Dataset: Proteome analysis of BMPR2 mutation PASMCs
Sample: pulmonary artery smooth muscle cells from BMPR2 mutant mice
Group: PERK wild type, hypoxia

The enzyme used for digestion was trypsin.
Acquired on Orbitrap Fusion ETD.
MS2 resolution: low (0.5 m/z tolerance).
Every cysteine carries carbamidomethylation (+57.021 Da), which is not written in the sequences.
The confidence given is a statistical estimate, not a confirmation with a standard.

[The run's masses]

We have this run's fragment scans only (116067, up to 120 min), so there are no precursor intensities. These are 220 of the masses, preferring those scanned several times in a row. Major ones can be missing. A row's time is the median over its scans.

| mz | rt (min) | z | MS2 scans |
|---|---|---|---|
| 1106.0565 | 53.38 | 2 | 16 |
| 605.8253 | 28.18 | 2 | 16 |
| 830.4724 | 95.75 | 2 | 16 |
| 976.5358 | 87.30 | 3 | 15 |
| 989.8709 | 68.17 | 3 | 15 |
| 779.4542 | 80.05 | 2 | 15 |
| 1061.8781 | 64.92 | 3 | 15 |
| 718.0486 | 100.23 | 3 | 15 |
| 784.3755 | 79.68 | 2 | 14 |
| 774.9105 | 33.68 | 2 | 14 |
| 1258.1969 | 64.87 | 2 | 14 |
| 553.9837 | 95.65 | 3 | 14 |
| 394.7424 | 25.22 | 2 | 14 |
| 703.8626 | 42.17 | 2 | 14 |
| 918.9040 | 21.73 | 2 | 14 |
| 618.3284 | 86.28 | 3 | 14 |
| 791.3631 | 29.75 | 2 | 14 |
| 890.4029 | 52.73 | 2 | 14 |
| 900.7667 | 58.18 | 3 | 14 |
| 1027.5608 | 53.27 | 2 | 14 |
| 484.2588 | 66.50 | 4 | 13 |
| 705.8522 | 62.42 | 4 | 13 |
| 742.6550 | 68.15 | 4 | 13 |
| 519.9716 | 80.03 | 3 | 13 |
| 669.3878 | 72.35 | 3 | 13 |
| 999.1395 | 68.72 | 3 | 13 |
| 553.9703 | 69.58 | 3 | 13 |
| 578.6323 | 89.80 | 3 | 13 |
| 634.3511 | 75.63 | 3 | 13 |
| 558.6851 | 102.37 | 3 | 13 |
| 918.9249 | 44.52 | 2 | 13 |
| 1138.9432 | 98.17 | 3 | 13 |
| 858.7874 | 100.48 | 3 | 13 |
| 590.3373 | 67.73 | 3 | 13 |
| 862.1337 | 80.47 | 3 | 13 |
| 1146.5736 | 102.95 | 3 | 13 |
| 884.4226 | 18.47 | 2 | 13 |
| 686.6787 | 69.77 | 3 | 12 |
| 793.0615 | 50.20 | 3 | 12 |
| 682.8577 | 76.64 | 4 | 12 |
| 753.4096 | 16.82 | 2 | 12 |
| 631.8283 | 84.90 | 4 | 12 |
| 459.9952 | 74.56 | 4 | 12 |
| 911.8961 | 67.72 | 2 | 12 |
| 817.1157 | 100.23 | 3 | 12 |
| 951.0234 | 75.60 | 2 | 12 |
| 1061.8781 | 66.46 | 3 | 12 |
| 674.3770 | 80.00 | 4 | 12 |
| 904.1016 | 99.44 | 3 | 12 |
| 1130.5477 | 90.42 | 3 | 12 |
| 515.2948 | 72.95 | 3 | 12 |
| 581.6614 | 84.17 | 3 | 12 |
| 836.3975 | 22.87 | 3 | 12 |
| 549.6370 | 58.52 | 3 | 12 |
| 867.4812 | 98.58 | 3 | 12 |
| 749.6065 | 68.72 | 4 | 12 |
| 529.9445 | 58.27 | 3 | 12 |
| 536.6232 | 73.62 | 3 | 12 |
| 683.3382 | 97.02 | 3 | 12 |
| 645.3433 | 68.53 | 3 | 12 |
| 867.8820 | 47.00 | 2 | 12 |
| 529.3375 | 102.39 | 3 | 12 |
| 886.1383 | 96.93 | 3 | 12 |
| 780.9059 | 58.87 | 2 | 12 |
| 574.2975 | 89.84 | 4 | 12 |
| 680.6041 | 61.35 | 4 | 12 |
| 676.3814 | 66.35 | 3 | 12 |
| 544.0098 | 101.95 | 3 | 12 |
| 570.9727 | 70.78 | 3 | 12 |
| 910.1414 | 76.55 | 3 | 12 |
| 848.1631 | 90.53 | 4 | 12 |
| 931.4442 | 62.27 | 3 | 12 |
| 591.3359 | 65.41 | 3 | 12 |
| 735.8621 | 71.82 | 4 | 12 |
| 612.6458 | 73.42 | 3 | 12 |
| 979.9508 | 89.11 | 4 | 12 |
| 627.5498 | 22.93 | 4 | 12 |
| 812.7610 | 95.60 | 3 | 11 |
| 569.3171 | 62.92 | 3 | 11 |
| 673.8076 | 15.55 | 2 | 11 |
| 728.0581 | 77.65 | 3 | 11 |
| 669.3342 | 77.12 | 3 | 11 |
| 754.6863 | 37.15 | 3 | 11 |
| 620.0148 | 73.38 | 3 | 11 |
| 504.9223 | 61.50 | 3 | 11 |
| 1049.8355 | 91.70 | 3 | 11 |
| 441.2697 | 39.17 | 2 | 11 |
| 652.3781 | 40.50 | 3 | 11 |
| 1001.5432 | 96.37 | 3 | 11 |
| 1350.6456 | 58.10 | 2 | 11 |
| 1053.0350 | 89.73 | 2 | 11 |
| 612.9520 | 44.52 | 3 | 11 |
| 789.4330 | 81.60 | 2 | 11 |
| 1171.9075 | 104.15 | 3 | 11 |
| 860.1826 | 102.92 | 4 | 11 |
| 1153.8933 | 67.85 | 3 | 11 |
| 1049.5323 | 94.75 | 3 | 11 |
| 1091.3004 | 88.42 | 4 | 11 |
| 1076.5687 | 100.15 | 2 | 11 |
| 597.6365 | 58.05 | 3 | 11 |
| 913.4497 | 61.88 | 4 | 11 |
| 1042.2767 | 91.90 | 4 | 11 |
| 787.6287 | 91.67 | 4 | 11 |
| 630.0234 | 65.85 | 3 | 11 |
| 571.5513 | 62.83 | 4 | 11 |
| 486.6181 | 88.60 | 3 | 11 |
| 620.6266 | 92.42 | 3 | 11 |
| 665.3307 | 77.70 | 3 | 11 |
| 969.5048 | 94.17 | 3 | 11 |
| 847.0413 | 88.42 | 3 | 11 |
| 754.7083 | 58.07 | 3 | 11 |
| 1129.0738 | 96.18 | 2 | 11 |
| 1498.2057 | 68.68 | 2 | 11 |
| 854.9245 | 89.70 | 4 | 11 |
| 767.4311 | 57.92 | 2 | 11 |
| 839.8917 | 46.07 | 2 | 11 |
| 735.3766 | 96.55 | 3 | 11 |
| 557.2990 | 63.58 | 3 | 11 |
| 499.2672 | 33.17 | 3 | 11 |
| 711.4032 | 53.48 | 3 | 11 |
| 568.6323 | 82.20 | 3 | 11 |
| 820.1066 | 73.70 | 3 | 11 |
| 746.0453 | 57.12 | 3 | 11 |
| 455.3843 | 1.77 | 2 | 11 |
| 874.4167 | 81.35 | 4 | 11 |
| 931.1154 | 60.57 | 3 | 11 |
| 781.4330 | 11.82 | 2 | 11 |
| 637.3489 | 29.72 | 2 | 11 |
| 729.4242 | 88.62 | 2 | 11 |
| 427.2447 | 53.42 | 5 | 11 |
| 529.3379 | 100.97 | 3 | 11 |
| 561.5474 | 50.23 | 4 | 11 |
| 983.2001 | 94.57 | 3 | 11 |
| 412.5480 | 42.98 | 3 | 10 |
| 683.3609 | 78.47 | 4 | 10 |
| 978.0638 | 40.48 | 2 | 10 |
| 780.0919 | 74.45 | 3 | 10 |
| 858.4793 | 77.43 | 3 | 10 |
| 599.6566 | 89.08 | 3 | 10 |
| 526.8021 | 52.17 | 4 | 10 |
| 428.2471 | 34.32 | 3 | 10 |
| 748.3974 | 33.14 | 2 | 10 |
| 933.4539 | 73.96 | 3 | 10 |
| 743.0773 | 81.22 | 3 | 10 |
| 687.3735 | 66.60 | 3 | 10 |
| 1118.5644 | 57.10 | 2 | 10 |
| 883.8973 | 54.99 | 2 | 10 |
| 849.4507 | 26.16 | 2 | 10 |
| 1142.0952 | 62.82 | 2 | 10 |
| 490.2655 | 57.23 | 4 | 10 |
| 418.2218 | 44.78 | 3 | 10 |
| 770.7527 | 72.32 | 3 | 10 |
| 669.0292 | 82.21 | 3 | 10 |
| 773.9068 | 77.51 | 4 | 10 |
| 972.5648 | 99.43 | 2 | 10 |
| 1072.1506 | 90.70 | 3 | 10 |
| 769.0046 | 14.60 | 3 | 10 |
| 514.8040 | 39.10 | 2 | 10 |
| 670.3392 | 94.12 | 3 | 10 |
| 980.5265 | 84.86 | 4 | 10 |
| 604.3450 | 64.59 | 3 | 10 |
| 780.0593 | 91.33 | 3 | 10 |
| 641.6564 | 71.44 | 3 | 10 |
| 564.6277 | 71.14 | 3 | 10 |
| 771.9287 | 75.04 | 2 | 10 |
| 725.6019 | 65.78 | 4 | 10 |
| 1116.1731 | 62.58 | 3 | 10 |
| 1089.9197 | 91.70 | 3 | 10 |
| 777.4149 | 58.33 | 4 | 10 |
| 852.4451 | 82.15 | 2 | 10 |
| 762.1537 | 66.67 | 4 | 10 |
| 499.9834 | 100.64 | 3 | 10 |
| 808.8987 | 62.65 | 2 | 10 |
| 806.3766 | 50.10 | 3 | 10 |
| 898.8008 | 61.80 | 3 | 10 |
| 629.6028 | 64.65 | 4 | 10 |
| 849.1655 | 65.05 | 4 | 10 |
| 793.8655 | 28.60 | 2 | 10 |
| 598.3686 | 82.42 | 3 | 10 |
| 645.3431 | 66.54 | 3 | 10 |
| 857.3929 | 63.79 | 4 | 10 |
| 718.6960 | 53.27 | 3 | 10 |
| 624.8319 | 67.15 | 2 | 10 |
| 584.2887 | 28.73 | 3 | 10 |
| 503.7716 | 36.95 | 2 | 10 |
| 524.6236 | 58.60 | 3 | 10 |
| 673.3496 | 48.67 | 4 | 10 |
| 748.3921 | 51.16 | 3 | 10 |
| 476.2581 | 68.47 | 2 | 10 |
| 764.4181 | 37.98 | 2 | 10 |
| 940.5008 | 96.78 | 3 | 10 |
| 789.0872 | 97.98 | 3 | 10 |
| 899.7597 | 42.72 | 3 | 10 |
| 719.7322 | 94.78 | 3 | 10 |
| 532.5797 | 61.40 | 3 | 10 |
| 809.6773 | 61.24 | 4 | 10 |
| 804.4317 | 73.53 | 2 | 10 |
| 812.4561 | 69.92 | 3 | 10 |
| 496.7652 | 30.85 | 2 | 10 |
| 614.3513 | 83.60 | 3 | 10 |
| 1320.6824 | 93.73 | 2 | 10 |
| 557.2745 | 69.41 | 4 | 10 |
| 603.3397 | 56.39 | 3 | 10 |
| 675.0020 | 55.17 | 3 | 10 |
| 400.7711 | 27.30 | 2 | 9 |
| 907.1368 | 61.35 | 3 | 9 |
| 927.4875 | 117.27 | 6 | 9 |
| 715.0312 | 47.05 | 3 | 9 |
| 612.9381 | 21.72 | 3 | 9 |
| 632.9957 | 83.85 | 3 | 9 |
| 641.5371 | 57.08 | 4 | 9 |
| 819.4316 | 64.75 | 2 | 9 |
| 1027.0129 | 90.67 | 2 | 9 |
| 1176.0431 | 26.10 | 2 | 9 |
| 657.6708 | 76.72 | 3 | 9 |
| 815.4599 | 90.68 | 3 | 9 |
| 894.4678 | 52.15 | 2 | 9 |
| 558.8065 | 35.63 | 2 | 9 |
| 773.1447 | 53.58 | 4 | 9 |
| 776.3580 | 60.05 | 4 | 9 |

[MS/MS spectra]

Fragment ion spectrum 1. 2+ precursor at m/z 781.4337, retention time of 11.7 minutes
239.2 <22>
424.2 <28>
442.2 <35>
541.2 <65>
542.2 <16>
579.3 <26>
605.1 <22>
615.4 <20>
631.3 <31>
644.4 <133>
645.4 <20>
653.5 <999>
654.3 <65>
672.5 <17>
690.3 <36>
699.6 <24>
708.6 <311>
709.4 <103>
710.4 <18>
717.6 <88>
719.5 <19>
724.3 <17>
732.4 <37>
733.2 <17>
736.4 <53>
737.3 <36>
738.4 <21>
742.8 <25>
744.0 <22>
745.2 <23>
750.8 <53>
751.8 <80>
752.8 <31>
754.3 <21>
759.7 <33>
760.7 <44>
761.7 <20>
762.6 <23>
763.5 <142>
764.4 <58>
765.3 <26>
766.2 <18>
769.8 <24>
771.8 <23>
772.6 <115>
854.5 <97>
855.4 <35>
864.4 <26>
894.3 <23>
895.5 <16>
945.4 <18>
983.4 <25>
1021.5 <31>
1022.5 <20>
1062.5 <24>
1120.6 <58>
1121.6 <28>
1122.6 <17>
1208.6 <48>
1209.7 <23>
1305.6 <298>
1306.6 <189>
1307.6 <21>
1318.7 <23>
Annotation:
y(4): 442.2
y(5): 541.2
y(8): 854.5
y(9): 983.4
y(11): 1208.6
y(12): 1305.6
y(12)(2+): 653.5
y(13)(2+): 717.6
b(5): 579.3
b(9): 1021.5
b(10): 1120.6
b(12): 1318.7
y(4)-H2O: 424.2
y(12)-H2O(2+): 644.4
b(2)-H2O: 239.2
b(6)-H2O: 690.3
b(13)(2+) or y(13)-H2O(2+): 708.6
prec-H2O(2+): 772.6
y(5) M+1: 542.2
y(8) M+1: 855.4
b(9) M+1: 1022.5
b(10) M+1: 1121.6
y(11) M+1: 1209.7
y(12) M+1: 1306.6
Rank 1: KQPPKEPSEVPTPK 0.99
Source protein: a variant or close relative of High mobility group protein HMG-I/HMG-Y (Hmga1, P17095)

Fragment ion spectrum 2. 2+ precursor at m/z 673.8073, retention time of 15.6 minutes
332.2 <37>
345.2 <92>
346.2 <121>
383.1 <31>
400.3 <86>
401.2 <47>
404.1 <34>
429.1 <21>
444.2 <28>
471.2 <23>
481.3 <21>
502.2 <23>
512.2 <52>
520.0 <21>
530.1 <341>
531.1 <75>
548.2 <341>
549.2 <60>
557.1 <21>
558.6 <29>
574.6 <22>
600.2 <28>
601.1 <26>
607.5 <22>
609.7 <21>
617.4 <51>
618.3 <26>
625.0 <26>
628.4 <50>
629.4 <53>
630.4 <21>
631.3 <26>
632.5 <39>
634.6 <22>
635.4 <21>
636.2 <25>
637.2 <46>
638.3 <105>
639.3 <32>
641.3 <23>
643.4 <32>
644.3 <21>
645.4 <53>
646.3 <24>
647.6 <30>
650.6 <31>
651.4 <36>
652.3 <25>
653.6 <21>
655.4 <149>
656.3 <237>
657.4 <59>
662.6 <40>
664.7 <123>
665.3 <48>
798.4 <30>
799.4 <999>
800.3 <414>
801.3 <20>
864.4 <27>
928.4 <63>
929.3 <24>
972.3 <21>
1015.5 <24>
Annotation:
y(5): 502.2
y(8): 799.4
y(8)(2+): 400.3
b(3): 346.2
b(5): 548.2
b(5)-H2O: 530.1
prec-H2O(2+): 664.7
b(5)-H2O M+1: 531.1
b(5) M+1: 549.2
y(8) M+1: 800.3
Rank 1: TEDDSSLPPGSNK 0.85
Source protein: Protocadherin beta-1 (Pcdhb1, Q91Y08)

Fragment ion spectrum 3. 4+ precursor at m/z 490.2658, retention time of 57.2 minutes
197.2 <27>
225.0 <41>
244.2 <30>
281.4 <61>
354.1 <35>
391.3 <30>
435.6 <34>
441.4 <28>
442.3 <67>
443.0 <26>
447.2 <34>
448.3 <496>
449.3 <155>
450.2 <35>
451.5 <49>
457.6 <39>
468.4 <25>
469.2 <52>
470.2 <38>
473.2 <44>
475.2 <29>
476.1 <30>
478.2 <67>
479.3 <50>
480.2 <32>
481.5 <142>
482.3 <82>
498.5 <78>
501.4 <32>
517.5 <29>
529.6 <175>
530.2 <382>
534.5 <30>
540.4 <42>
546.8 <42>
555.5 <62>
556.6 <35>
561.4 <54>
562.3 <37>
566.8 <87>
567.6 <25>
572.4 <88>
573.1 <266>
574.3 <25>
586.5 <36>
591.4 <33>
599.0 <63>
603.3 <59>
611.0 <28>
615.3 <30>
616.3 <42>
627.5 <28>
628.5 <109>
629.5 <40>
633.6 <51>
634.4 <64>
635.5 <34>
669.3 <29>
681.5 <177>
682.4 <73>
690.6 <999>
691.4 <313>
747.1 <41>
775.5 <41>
Annotation:
y(2): 244.2
y(3): 391.3
y(4): 448.3
y(5): 561.4
b(15)(3+): 572.4
b(12)-H2O(2+): 690.6
y(4) M+1: 449.3
Rank 1: ELEDFKLQHGSILGFPK 0.99
Source protein: Glutamate dehydrogenase 1, mitochondrial (Glud1, P26443)

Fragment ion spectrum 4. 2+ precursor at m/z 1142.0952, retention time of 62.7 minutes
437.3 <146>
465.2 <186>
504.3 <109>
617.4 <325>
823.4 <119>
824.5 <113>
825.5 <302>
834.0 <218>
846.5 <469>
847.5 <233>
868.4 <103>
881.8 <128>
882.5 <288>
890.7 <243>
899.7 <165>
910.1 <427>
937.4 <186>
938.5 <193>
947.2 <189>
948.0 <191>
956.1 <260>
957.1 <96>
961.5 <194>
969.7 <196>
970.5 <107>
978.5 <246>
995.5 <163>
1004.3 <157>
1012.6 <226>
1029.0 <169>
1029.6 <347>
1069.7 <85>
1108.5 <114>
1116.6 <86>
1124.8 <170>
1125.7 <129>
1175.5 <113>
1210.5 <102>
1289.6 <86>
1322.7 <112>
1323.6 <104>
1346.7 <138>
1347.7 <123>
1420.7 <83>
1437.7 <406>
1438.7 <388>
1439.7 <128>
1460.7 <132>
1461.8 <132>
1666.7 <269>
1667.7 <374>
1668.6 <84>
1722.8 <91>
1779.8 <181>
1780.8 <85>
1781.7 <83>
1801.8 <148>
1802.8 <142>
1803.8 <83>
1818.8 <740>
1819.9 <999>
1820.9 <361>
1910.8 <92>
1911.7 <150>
Annotation:
y(4): 504.3
y(5): 617.4
y(7): 846.5
y(8): 961.5
y(10): 1175.5
y(11): 1289.6
y(12): 1346.7
y(13): 1460.7
y(16): 1818.8
y(16)(2+): 910.1
y(17)(2+): 978.5
y(18)(2+): 1029.0
b(4): 465.2
b(7): 823.4
b(8): 937.4
b(10): 1108.5
b(12): 1322.7
b(13): 1437.7
b(15): 1666.7
b(15)(2+): 834.0
b(16): 1779.8
b(17): 1910.8
b(17)(2+): 956.1
b(18)(2+): 1012.6
y(16)-NH3: 1801.8
b(13)-NH3: 1420.7
a(4): 437.3
y(7) M+1: 847.5
b(12) M+1: 1323.6
y(12) M+1: 1347.7
b(13) M+1: 1438.7
y(13) M+1: 1461.8
b(16) M+1: 1780.8
y(16)-NH3 M+1: 1802.8
y(16) M+1: 1819.9
Rank 1: IITHPNFNGNTLDNDIMLIK 0.99
Source protein: Trypsin (P00761, Sus scrofa), a common contaminant

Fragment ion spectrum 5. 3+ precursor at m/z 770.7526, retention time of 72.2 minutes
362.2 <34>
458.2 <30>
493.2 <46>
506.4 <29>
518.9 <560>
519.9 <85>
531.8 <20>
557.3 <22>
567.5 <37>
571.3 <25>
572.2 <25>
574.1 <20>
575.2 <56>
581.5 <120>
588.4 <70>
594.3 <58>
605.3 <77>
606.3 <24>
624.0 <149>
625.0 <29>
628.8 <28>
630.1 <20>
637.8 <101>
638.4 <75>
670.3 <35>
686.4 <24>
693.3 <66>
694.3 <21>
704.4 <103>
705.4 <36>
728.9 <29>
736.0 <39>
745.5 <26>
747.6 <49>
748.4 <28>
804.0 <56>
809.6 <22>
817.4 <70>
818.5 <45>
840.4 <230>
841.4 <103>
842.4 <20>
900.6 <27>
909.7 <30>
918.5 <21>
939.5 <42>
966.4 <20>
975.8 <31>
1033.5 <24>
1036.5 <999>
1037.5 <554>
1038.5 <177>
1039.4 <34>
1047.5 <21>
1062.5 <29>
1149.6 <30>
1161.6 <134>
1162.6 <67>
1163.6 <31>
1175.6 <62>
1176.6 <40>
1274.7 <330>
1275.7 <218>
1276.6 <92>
Annotation:
y(3): 362.2
y(4): 493.2
y(5): 594.3
y(6): 693.3
y(7): 840.4
y(8): 939.5
y(9): 1036.5
y(9)(2+): 518.9
y(10): 1149.6
y(14)(2+): 804.0
b(5): 605.3
b(6): 704.4
b(7): 817.4
b(8): 918.5
b(10): 1161.6
b(10)(2+): 581.5
b(11): 1274.7
b(11)(2+): 637.8
b(13)(2+): 736.0
b(14)(2+): 809.6
b(16)(2+): 909.7
b(5) M+1: 606.3
y(6) M+1: 694.3
b(6) M+1: 705.4
b(7) M+1: 818.5
y(7) M+1: 841.4
y(9) M+1: 1037.5
b(10) M+1: 1162.6
b(11) M+1: 1275.7
Rank 1: VKDVYVITDQIPVFVTMSQK 0.99
Source protein: Transmembrane glycoprotein NMB (Gpnmb, Q99P91)

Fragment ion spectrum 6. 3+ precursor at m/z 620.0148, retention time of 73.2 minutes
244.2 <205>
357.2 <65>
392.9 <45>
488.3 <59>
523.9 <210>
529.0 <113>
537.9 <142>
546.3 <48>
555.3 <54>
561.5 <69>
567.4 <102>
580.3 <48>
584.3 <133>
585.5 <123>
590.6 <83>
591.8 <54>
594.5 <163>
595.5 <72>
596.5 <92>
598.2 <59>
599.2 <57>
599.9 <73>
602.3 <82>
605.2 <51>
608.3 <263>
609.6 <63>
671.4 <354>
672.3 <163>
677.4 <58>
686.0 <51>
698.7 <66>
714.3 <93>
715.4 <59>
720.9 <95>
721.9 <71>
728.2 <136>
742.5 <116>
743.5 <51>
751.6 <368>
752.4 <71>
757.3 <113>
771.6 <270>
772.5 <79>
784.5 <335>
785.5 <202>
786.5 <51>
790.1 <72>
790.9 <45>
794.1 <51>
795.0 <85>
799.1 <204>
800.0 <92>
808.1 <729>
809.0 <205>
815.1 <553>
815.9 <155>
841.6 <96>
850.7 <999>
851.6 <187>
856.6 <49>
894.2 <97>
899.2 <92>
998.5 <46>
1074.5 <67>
Annotation:
y(2): 244.2
y(3): 357.2
y(5): 584.3
y(6): 671.4
y(7): 784.5
y(7)(2+): 392.9
y(9): 998.5
y(12)(2+): 677.4
y(13)(2+): 728.2
y(14)(2+): 771.6
y(15)(2+): 815.1
y(16)(2+): 850.7
y(17)(2+): 894.2
y(17)(3+): 596.5
b(10)(2+): 488.3
b(11): 1074.5
b(11)(2+): 537.9
b(12)(2+): 594.5
b(15)(2+): 751.6
b(16)(2+): 808.1
b(17)(2+): 856.6
y(16)-H2O(2+): 841.6
b(7)-NH3: 602.3
b(8)-H2O: 714.3
b(11)-H2O(2+): 529.0
b(15)-H2O(2+): 742.5
b(16)-H2O(2+): 799.1
y(16)(3+) or y(5)-NH3: 567.4
y(6) M+1: 672.3
y(7) M+1: 785.5
Rank 1: ASASSTNLKDVLSNLIPK 0.99
Source protein: Citrate synthase, mitochondrial (Cs, Q9CZU6)

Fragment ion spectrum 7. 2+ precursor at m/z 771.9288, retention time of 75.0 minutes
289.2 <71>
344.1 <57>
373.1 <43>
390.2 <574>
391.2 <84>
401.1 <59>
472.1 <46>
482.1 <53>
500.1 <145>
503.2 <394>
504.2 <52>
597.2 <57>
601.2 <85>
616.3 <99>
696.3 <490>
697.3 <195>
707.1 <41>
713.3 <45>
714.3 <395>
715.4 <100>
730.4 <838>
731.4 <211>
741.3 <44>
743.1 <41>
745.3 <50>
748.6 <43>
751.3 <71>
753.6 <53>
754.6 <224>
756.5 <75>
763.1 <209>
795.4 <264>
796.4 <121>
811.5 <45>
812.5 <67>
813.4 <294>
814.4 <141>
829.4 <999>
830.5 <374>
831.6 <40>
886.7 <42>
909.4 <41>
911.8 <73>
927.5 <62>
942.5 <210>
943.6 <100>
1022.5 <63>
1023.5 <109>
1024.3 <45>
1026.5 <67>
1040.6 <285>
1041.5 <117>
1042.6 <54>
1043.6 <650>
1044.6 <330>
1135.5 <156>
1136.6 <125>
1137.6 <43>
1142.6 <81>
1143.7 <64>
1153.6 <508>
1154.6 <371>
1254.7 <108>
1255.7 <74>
Annotation:
y(2): 289.2
y(3): 390.2
y(4): 503.2
y(5): 616.3
y(6): 730.4
y(7): 829.4
y(8): 942.5
y(9): 1043.6
y(10): 1142.6
b(4): 401.1
b(5): 500.1
b(6): 601.2
b(7): 714.3
b(8): 813.4
b(9): 927.5
b(10): 1040.6
b(11): 1153.6
b(12): 1254.7
y(6)-NH3: 713.3
y(7)-H2O: 811.5
y(7)-NH3: 812.5
y(9)-NH3: 1026.5
b(5)-H2O: 482.1
b(7)-H2O: 696.3
b(8)-H2O: 795.4
b(9)-H2O: 909.4
b(10)-H2O: 1022.5
b(10)-NH3: 1023.5
b(11)-H2O: 1135.5
a(5): 472.1
prec-H2O(2+): 763.1
y(3) M+1: 391.2
y(4) M+1: 504.2
b(7)-H2O M+1: 697.3
b(7) M+1: 715.4
y(6) M+1: 731.4
b(8)-H2O M+1: 796.4
b(8) M+1: 814.4
y(7) M+1: 830.5
y(8) M+1: 943.6
b(10)-NH3 M+1: 1024.3
b(10) M+1: 1041.5
y(9) M+1: 1044.6
y(10) M+1: 1143.7
b(11) M+1: 1154.6
b(12) M+1: 1255.7
Rank 1: GVDEVTIVNILTNR 0.99
Source protein: Annexin A2 (Anxa2, P07356)

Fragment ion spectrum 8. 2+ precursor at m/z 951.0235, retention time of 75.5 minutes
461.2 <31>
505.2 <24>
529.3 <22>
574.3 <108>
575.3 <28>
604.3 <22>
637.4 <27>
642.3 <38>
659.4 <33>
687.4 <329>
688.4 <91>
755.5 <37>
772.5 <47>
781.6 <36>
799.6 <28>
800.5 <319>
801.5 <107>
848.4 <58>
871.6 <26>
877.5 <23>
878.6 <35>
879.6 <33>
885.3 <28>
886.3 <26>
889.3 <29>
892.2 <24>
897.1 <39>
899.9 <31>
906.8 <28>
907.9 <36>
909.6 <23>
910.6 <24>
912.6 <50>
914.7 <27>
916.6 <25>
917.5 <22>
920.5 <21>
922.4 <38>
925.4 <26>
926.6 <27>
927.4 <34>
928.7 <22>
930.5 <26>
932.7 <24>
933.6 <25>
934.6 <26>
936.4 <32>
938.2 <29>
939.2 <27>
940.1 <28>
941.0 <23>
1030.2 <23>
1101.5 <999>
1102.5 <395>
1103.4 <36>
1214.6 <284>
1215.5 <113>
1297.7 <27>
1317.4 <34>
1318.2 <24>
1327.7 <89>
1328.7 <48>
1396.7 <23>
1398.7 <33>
Annotation:
y(5): 505.2
y(6): 604.3
y(9): 889.3
y(11): 1101.5
y(12): 1214.6
y(13): 1327.7
y(14): 1398.7
b(5): 574.3
b(6): 687.4
b(7): 800.5
b(12): 1297.7
b(13): 1396.7
a(6): 659.4
a(7): 772.5
b(5) M+1: 575.3
b(6) M+1: 688.4
b(7) M+1: 801.5
y(11) M+1: 1102.5
y(12) M+1: 1215.5
y(13) M+1: 1328.7
Rank 1: LLIYAILPDGEVVGDSAR 0.99
Source protein: Alpha-2-macroglobulin (A2M, Q7SIH1, Bos taurus), a common contaminant

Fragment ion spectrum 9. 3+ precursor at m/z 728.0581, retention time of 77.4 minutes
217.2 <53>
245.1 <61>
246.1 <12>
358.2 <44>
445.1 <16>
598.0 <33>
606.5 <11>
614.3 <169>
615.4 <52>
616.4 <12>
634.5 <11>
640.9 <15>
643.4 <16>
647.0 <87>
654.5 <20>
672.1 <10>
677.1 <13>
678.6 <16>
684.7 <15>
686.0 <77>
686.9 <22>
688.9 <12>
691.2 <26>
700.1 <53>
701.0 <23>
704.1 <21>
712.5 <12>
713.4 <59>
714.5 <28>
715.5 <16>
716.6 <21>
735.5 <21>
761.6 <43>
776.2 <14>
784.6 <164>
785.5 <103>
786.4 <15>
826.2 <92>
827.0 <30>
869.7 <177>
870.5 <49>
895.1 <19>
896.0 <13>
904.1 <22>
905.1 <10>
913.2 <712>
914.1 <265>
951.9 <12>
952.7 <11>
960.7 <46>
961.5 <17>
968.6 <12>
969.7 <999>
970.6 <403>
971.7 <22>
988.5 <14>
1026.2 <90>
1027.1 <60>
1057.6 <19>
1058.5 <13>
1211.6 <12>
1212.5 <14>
Annotation:
y(6): 614.3
y(7): 713.4
y(8): 784.6
y(9): 970.6
y(10): 1057.6
y(12)(2+): 654.5
y(13)(2+): 704.1
y(14)(2+): 761.6
y(15)(2+): 826.2
y(16)(2+): 869.7
y(17)(2+): 913.2
y(18)(2+): 969.7
y(18)(3+): 647.0
y(19)(2+): 1026.2
b(2): 245.1
b(3): 358.2
b(11): 1212.5
b(12)(2+): 700.1
b(13)(2+): 735.5
y(17)-H2O(2+): 904.1
a(2): 217.2
y(6) M+1: 615.4
y(7) M+1: 714.5
y(8) M+1: 785.5
y(9) M+1: 971.7
y(10) M+1: 1058.5
Rank 1: MLISSEDVLHSWAVPSLGLK 0.99
Source protein: Cytochrome c oxidase subunit 2 (Mtco2, P00405)

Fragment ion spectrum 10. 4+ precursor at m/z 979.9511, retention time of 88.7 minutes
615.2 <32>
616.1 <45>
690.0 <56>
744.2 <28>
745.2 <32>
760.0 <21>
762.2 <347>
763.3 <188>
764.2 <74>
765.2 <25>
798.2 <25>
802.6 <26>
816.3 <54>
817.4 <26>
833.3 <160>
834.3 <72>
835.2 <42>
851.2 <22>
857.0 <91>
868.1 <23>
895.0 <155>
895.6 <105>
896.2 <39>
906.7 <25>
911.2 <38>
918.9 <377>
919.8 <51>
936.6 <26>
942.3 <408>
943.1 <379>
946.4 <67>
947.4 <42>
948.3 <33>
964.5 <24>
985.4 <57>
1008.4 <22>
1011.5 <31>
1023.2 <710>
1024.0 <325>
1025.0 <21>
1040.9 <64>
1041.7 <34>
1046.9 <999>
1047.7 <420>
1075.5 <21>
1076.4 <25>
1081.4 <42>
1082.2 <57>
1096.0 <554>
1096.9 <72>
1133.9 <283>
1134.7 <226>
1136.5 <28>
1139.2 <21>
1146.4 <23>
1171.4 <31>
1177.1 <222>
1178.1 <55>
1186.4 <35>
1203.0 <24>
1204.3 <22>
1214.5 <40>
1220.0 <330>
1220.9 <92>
Annotation:
y(8): 1008.4
y(21)(3+): 857.0
y(22)(3+): 895.0
y(23)(3+): 918.9
y(24)(3+): 942.3
y(26)(3+): 1023.2
y(27)(3+): 1046.9
y(29)(3+): 1133.9
y(31)(3+): 1220.0
b(8): 964.5
b(6)-H2O: 762.2
b(7)-H2O: 833.3
b(9)-H2O: 1075.5
Rank 1: EMEENFALEAANYQDTIGRLQDEIQNMKEEMAR 0.99
Source protein: Vimentin (Vim, P20152)

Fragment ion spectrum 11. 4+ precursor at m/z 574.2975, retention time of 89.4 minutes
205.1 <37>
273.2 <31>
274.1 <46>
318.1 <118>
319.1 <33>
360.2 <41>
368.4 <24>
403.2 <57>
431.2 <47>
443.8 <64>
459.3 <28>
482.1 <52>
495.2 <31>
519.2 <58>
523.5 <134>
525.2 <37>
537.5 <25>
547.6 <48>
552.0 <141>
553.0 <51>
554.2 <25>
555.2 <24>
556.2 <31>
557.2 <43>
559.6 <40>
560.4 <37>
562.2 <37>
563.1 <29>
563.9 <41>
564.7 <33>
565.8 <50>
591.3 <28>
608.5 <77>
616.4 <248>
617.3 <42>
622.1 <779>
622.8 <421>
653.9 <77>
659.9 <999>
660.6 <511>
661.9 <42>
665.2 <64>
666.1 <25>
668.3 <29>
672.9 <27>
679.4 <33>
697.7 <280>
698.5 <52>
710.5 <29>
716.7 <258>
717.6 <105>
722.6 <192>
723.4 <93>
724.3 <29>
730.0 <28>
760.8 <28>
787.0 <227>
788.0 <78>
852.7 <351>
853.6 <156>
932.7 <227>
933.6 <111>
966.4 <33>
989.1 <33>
Annotation:
y(3): 360.2
y(4): 459.3
y(9)(2+): 552.0
y(10)(2+): 608.5
y(12)(2+): 722.6
y(14)(2+): 852.7
y(15)(2+): 932.7
y(15)(3+): 622.1
y(16)(2+): 989.1
y(16)(3+): 659.9
y(17)(3+): 697.7
y(18)(3+): 716.7
b(2): 205.1
b(3): 318.1
b(4): 431.2
b(5): 591.3
b(8): 966.4
b(12)(2+): 730.0
Rank 1: FGIICMEDLIHEIYTVGKR 0.99
Source protein: Large ribosomal subunit protein uL30 (Rpl7, P14148)

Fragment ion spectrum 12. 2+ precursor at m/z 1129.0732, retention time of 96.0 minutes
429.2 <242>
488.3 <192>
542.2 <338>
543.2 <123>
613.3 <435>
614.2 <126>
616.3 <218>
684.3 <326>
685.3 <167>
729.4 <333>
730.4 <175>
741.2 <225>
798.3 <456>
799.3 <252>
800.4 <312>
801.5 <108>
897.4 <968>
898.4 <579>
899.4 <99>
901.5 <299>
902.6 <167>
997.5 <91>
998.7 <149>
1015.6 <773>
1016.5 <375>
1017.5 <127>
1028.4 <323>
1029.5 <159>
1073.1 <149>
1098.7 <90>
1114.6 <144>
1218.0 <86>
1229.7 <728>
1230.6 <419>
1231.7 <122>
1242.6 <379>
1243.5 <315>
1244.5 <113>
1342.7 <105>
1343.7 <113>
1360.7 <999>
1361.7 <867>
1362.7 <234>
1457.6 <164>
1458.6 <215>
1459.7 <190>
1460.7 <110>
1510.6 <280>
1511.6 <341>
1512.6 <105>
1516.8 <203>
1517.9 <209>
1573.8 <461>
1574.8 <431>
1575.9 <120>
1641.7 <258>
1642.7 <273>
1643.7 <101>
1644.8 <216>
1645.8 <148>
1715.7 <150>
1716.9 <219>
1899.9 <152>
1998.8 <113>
Annotation:
y(4): 488.3
y(5): 616.3
y(6): 729.4
y(7): 800.4
y(8): 901.5
y(9): 1015.6
y(10): 1114.6
y(11): 1229.7
y(12): 1360.7
y(14): 1516.8
y(15): 1573.8
y(16): 1644.8
b(4): 429.2
b(5): 542.2
b(6): 613.3
b(7): 684.3
b(8): 741.2
b(9): 798.3
b(10): 897.4
b(11): 1028.4
b(13): 1242.6
b(15): 1457.6
b(17): 1641.7
y(9)-H2O: 997.5
y(12)-H2O: 1342.7
y(12)-NH3: 1343.7
b(16)-H2O: 1510.6
b(16)-NH3: 1511.6
b(5) M+1: 543.2
b(6) M+1: 614.2
b(7) M+1: 685.3
b(9) M+1: 799.3
y(7) M+1: 801.5
b(10) M+1: 898.4
y(8) M+1: 902.6
y(9) M+1: 1016.5
b(11) M+1: 1029.5
y(11) M+1: 1230.6
b(13) M+1: 1243.5
y(12) M+1: 1361.7
b(16)-NH3 M+1: 1512.6
y(14) M+1: 1517.9
y(15) M+1: 1574.8
b(17) M+1: 1642.7
y(16) M+1: 1645.8
Rank 1: [+42.0106]-AEEGIAAGGVMDVNTALQEVLK 0.99
Source protein: Small ribosomal subunit protein eS12 (Rps12, P63323)

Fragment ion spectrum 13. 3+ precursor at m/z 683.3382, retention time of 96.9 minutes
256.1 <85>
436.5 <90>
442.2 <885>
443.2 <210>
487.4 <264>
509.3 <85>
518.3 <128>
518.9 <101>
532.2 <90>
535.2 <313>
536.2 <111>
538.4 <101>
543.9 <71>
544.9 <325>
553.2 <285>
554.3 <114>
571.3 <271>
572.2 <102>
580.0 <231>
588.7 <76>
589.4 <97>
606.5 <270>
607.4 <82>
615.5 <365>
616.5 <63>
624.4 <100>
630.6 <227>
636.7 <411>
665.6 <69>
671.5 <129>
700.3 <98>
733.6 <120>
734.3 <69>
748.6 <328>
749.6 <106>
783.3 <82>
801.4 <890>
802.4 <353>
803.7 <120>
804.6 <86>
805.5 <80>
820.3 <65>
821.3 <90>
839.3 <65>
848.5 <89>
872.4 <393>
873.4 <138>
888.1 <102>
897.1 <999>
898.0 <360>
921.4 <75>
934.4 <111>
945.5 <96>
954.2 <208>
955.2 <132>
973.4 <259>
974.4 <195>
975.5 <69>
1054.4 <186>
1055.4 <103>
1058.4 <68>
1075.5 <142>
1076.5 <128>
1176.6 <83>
Annotation:
y(4): 442.2
y(5): 571.3
y(7): 801.4
y(8): 872.4
y(9): 973.4
y(9)(2+): 487.4
y(10)(2+): 543.9
y(13)(2+): 748.6
y(15)(2+): 848.5
y(16)(2+): 897.1
y(17)(2+): 954.2
b(2): 256.1
b(5): 553.2
b(6): 700.3
b(9): 1075.5
b(9)(2+): 538.4
b(10): 1176.6
b(10)(2+): 588.7
b(11)(2+): 624.4
y(7)-H2O: 783.3
y(12)-H2O(2+): 665.6
y(15)-H2O(2+): 839.3
y(16)-H2O(2+): 888.1
b(9)-NH3: 1058.4
b(11)-H2O(2+): 615.5
a(8): 934.4
y(4) M+1: 443.2
y(5) M+1: 572.2
y(7) M+1: 802.4
y(8) M+1: 873.4
y(9) M+1: 974.4
Rank 1: [+42.0106]-VNPTVFFDITADDEPLGR 0.99
Source protein: Peptidyl-prolyl cis-trans isomerase A (Ppia, P17742)

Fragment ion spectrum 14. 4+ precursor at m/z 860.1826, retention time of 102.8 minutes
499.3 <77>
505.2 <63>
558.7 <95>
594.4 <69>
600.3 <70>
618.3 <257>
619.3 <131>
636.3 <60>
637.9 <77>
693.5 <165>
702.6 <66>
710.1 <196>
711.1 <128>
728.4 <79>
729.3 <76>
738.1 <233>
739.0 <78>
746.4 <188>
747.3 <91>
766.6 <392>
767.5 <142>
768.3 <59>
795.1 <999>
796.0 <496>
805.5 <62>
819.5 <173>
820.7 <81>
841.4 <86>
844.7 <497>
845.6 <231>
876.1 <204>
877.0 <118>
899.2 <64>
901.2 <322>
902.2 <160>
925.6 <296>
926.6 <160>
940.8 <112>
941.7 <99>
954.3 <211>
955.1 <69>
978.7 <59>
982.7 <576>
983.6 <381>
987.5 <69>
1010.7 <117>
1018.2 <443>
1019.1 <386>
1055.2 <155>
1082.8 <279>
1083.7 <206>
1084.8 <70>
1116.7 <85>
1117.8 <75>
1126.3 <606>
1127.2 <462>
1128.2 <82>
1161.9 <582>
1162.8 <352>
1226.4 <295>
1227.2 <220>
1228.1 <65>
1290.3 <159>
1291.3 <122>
Annotation:
y(11)(2+): 636.3
y(12)(2+): 710.1
y(13)(2+): 766.6
y(14)(2+): 795.1
y(15)(2+): 844.7
y(16)(2+): 901.2
y(17)(2+): 982.7
y(18)(2+): 1018.2
y(19)(2+): 1082.8
y(20)(2+): 1126.3
y(21)(2+): 1161.9
y(22)(2+): 1226.4
y(23)(2+): 1290.3
y(27)(3+): 978.7
y(30)(3+): 1055.2
b(5): 505.2
b(6): 618.3
b(8): 746.4
b(10): 987.5
b(11): 1116.7
b(16)(2+): 819.5
b(17)(2+): 876.1
b(18)(2+): 925.6
b(19)(2+): 954.3
b(20)(2+): 1010.7
b(6)-H2O: 600.3
b(8)-H2O: 728.4
b(9)-H2O: 841.4
b(6) M+1: 619.3
b(8) M+1: 747.3
b(11) M+1: 1117.8
Rank 1: FQSAAIGALQEASEAYLVGLFEDTNLCAIHAK 0.99
Source protein: Histone H3.3 (H3-3a, P84244) (or a close relative)

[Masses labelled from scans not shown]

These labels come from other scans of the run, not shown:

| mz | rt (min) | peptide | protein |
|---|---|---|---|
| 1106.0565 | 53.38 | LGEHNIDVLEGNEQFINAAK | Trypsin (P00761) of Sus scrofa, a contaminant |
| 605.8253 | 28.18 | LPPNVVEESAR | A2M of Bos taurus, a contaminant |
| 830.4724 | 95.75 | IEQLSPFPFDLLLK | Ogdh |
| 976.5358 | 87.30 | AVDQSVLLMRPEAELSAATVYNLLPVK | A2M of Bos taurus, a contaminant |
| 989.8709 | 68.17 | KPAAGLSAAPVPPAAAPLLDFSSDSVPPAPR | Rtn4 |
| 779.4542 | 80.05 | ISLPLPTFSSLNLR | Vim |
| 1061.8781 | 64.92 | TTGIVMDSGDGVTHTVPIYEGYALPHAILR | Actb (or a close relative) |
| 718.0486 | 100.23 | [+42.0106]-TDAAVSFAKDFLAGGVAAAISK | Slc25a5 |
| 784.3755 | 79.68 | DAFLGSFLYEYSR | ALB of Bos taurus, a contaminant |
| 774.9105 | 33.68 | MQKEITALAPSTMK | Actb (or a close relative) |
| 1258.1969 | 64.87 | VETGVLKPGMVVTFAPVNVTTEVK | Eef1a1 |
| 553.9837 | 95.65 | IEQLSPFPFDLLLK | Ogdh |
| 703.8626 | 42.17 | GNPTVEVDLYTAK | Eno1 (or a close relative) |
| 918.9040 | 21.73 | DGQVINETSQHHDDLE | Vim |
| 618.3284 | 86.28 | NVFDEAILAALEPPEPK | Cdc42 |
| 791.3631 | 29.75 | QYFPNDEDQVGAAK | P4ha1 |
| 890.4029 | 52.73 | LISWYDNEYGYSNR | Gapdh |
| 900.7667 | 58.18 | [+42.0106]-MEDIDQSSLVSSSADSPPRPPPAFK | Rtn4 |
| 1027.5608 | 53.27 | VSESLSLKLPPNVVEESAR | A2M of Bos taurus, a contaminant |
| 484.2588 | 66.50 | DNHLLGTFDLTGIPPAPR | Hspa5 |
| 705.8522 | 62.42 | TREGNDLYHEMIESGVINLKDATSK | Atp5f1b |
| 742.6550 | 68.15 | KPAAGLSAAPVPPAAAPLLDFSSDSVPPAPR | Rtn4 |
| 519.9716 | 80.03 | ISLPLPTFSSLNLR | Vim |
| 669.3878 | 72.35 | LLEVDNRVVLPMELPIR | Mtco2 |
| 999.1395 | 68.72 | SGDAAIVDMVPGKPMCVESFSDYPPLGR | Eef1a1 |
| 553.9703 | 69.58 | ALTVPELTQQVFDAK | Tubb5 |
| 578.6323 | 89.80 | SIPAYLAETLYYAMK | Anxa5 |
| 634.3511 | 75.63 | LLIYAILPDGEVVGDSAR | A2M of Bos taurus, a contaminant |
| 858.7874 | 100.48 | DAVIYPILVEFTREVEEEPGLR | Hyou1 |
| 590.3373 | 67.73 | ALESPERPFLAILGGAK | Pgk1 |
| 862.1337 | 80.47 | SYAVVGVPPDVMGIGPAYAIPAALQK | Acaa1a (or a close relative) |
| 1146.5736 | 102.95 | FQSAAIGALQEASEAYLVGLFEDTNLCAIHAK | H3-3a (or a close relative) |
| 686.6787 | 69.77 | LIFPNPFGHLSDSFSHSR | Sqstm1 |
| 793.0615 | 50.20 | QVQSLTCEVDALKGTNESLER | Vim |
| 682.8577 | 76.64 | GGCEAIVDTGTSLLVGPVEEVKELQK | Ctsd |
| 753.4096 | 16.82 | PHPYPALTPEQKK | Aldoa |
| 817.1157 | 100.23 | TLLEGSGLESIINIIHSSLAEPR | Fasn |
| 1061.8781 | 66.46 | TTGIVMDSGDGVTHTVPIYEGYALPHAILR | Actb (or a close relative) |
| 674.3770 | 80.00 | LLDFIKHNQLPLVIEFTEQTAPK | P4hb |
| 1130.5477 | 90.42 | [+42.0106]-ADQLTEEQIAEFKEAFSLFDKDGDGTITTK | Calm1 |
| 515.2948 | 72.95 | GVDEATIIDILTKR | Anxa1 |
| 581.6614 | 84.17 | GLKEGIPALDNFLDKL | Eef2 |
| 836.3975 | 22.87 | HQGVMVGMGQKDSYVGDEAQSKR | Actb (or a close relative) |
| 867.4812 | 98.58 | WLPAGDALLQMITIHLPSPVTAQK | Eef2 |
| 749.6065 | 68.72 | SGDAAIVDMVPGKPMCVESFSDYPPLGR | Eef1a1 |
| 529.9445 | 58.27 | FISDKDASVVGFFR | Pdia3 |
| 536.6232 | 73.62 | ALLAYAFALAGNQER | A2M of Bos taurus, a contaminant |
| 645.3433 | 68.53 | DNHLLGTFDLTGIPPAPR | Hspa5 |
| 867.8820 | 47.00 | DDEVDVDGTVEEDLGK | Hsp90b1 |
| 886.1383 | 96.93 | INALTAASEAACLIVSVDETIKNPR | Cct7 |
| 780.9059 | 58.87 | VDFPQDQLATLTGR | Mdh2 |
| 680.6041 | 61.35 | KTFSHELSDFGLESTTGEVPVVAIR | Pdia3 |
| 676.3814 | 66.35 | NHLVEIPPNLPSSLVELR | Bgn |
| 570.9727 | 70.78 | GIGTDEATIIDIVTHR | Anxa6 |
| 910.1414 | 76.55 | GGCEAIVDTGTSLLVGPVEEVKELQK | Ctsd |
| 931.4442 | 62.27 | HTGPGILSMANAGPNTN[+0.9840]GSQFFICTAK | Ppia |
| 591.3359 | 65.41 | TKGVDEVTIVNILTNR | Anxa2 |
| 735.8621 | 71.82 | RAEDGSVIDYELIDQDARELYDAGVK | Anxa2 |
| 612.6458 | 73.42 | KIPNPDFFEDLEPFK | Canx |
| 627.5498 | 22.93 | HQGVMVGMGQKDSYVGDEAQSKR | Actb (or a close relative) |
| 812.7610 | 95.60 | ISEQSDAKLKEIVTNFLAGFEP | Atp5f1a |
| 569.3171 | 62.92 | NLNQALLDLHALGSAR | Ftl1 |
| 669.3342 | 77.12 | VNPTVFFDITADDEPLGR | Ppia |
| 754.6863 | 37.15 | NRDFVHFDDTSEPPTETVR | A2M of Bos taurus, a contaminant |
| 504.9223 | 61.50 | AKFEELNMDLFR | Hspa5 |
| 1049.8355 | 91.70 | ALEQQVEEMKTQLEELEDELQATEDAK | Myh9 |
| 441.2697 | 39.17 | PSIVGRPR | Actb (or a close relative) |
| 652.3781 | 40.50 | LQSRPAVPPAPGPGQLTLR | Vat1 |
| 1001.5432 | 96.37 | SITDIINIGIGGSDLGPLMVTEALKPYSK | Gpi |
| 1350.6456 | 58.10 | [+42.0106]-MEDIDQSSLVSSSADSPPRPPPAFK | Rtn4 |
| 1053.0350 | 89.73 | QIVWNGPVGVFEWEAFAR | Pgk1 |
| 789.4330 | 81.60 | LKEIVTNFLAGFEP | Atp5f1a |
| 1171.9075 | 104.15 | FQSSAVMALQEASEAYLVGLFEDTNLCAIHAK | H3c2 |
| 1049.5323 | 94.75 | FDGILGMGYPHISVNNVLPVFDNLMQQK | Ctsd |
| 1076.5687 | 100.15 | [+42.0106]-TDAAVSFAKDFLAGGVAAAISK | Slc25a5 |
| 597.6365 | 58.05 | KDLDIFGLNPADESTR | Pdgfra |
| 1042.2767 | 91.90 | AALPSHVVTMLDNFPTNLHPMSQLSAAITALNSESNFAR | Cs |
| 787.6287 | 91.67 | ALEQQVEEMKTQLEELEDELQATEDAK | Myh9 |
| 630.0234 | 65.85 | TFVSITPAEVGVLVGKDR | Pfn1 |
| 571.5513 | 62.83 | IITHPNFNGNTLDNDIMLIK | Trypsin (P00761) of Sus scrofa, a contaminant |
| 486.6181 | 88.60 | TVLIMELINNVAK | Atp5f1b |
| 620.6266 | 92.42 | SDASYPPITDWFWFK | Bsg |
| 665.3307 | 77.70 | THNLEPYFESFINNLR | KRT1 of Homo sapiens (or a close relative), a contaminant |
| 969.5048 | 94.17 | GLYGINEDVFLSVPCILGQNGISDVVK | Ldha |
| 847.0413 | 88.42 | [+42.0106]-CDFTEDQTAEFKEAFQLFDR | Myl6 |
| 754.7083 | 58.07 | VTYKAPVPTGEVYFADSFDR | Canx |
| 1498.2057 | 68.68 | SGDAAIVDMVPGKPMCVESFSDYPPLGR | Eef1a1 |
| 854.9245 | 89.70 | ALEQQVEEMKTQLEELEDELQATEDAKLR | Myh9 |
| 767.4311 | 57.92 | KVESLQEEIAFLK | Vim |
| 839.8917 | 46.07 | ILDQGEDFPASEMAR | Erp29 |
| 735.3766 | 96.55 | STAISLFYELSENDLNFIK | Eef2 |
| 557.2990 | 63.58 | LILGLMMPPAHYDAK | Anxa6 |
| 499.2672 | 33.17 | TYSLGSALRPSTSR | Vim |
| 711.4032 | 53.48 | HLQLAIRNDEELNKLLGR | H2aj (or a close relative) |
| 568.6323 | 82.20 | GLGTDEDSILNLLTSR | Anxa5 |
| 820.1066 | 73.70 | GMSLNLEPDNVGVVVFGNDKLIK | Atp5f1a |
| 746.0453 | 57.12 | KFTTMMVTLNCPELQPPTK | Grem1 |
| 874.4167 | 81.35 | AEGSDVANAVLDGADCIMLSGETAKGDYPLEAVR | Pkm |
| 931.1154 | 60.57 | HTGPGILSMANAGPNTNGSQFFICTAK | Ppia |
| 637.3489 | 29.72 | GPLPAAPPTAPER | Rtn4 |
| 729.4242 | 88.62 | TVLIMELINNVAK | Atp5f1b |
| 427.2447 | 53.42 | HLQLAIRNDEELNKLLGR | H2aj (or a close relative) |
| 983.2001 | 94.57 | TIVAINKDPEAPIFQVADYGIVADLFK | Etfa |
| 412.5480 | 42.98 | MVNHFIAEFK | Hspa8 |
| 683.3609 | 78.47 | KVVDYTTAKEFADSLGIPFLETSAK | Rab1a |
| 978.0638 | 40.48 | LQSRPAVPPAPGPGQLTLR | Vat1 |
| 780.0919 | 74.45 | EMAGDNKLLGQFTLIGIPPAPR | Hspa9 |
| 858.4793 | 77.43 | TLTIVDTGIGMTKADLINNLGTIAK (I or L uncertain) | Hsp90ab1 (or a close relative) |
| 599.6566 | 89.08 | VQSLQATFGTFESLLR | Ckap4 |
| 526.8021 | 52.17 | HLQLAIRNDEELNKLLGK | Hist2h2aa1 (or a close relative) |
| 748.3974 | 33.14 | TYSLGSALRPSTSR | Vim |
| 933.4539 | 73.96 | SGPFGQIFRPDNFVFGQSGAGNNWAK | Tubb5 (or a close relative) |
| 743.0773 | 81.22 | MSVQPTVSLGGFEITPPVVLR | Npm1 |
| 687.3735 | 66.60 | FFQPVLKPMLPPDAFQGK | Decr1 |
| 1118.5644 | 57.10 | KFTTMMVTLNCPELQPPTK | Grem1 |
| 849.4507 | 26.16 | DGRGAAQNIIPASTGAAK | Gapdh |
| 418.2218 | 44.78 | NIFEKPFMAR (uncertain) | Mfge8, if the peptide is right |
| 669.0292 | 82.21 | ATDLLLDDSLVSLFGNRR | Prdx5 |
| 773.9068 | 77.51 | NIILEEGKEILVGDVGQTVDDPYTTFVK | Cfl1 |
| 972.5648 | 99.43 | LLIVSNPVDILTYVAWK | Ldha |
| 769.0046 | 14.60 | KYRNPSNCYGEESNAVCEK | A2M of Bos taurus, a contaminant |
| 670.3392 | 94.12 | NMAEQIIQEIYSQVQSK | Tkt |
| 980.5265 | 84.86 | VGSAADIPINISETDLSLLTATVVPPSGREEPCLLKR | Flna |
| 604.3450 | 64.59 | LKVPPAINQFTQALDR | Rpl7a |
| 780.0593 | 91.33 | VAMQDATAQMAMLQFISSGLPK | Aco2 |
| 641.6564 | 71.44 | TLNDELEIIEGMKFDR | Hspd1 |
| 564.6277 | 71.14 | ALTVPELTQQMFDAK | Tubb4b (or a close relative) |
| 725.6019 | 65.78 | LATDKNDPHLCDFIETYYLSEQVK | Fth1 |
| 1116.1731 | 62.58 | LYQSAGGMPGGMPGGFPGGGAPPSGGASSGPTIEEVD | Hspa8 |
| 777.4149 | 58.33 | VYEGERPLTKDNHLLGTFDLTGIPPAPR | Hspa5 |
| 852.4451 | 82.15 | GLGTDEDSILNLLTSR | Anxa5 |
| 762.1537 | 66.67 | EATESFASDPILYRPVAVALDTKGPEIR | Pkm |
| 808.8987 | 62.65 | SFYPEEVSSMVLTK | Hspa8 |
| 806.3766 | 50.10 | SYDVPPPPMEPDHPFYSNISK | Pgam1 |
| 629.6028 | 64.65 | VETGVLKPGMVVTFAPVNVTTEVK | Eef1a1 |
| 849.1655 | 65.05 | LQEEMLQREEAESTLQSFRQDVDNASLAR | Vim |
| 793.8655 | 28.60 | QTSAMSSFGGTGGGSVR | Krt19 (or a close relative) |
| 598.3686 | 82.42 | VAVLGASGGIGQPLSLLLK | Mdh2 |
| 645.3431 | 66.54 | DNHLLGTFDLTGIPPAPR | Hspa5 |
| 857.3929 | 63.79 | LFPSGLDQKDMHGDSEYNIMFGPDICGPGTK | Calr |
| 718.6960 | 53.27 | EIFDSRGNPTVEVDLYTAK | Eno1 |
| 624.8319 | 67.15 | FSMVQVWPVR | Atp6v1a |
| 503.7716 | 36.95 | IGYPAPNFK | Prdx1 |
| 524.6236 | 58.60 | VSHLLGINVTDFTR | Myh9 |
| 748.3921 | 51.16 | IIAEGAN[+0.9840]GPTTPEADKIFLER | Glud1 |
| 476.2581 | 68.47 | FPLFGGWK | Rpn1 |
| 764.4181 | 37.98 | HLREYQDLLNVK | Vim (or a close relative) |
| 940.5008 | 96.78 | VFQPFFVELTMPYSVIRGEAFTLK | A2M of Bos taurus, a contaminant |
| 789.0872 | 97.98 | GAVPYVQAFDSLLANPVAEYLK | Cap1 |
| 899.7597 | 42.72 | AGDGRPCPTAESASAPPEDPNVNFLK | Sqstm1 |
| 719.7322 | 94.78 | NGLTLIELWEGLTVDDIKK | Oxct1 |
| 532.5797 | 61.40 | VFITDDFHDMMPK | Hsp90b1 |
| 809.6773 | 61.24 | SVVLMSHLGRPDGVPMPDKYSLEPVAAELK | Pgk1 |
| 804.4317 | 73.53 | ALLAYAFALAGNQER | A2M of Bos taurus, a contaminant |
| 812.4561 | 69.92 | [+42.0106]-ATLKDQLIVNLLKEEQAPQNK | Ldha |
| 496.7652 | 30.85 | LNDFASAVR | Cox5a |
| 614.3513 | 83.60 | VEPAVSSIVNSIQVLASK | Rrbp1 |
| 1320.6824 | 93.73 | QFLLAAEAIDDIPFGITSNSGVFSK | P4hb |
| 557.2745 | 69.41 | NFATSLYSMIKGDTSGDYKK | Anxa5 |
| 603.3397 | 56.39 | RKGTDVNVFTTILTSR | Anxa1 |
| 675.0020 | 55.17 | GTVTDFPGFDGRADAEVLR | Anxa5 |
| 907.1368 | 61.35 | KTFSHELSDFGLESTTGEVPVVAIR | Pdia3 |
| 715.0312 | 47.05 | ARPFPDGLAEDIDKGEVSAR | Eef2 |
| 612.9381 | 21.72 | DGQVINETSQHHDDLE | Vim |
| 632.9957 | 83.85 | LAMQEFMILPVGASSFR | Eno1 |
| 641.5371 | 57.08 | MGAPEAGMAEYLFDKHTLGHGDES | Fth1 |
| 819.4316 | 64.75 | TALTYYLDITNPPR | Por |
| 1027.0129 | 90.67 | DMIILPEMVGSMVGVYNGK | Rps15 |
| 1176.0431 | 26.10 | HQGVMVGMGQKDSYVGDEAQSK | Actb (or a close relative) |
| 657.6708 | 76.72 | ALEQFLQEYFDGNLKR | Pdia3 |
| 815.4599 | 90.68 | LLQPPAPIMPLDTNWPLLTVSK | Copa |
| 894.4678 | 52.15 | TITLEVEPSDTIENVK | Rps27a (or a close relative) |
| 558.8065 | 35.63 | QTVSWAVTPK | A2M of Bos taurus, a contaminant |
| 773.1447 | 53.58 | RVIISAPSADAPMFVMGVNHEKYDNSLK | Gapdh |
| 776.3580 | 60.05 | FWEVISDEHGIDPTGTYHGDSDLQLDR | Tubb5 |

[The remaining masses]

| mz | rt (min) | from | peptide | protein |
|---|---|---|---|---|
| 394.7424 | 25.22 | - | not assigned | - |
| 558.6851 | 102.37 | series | probably an ethoxylated polymer, one of a series 44.026 Da apart in neutral mass | - |
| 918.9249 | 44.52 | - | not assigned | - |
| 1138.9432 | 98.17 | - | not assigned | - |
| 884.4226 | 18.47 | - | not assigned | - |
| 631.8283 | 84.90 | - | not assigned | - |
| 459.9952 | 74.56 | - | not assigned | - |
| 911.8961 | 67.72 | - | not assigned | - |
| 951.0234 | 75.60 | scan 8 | LLIYAILPDGEVVGDSAR | A2M of Bos taurus, a contaminant |
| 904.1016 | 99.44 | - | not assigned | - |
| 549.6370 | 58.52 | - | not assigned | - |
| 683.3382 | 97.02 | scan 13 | [+42.0106]-VNPTVFFDITADDEPLGR | Ppia |
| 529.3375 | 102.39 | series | probably an ethoxylated polymer, one of a series 44.026 Da apart in neutral mass | - |
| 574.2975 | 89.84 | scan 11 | FGIICMEDLIHEIYTVGKR | Rpl7 |
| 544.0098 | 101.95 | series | probably an ethoxylated polymer, one of a series 44.026 Da apart in neutral mass | - |
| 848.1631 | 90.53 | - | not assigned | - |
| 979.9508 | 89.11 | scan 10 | EMEENFALEAANYQDTIGRLQDEIQNMKEEMAR | Vim |
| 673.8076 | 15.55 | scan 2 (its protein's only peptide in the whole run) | TEDDSSLPPGSNK | Pcdhb1 (rests on one peptide) |
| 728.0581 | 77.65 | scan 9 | MLISSEDVLHSWAVPSLGLK | Mtco2 |
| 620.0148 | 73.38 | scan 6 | ASASSTNLKDVLSNLIPK | Cs |
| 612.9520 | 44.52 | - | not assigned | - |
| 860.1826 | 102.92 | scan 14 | FQSAAIGALQEASEAYLVGLFEDTNLCAIHAK | H3-3a (or a close relative) |
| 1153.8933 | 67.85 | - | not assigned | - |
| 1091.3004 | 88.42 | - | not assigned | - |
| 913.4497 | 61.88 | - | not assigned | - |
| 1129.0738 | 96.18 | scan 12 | [+42.0106]-AEEGIAAGGVMDVNTALQEVLK | Rps12 |
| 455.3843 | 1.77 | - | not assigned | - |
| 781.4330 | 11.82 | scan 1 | KQPPKEPSEVPTPK | a variant or close relative of Hmga1 |
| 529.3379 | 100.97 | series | probably an ethoxylated polymer, one of a series 44.026 Da apart in neutral mass | - |
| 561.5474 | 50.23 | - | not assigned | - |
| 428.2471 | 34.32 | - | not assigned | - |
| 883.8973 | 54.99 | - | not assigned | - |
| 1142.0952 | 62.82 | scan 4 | IITHPNFNGNTLDNDIMLIK | Trypsin (P00761) of Sus scrofa, a contaminant |
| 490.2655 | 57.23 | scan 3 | ELEDFKLQHGSILGFPK | Glud1 |
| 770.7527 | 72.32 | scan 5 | VKDVYVITDQIPVFVTMSQK | Gpnmb |
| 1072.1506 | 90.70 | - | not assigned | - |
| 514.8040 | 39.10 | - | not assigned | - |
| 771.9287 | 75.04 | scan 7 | GVDEVTIVNILTNR | Anxa2 |
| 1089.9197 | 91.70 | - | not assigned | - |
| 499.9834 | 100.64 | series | probably an ethoxylated polymer, one of a series 44.026 Da apart in neutral mass | - |
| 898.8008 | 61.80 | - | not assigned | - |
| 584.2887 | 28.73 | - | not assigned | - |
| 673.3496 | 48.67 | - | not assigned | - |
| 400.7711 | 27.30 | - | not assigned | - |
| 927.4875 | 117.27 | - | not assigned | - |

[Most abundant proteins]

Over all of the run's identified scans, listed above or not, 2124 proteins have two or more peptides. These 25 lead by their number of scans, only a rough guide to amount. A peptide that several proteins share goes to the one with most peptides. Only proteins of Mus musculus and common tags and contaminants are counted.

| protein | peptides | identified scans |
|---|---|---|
| Actin, cytoplasmic 1 (Actb, P60710) | 54 | 1222 |
| Myosin-9 (Myh9, Q8VDD5) | 213 | 980 |
| Alpha-2-macroglobulin (A2M, Q7SIH1, Bos taurus), a common contaminant | 108 | 895 |
| Vimentin (Vim, P20152) | 81 | 881 |
| Glyceraldehyde-3-phosphate dehydrogenase (Gapdh, P16858) | 40 | 593 |
| Pyruvate kinase PKM (Pkm, P52480) | 59 | 571 |
| Endoplasmic reticulum chaperone BiP (Hspa5, P20029) | 57 | 571 |
| Filamin-A (Flna, Q8BTM8) | 133 | 557 |
| Fibronectin (Fn1, P11276) | 97 | 500 |
| Protein disulfide-isomerase (P4hb, P09103) | 59 | 474 |
| Alpha-enolase (Eno1, P17182) | 47 | 468 |
| Elongation factor 1-alpha 1 (Eef1a1, P10126) | 35 | 459 |
| Annexin A2 (Anxa2, P07356) | 48 | 398 |
| Plectin (Plec, Q9QXS1) | 201 | 396 |
| ATP synthase F(1) complex catalytic subunit beta, mitochondrial (Atp5f1b, P56480) | 33 | 386 |
| Endoplasmin (Hsp90b1, P08113) | 63 | 374 |
| Albumin (ALB, P02769, Bos taurus), a common contaminant | 56 | 331 |
| Histone H4 (H4c1, P62806) | 17 | 331 |
| Protein disulfide-isomerase A3 (Pdia3, P27773) | 54 | 329 |
| Heat shock cognate 71 kDa protein (Hspa8, P63017) | 47 | 292 |
| ATP synthase F(1) complex subunit alpha, mitochondrial (Atp5f1a, Q03265) | 49 | 287 |
| Annexin A6 (Anxa6, P14824) | 61 | 285 |
| Calreticulin (Calr, P14211) | 39 | 281 |
| Elongation factor 2 (Eef2, P58252) | 52 | 275 |
| Histone H2B type 1-C/E/G (H2bc4, Q6ZWY9) (or a close relative) | 17 | 270 |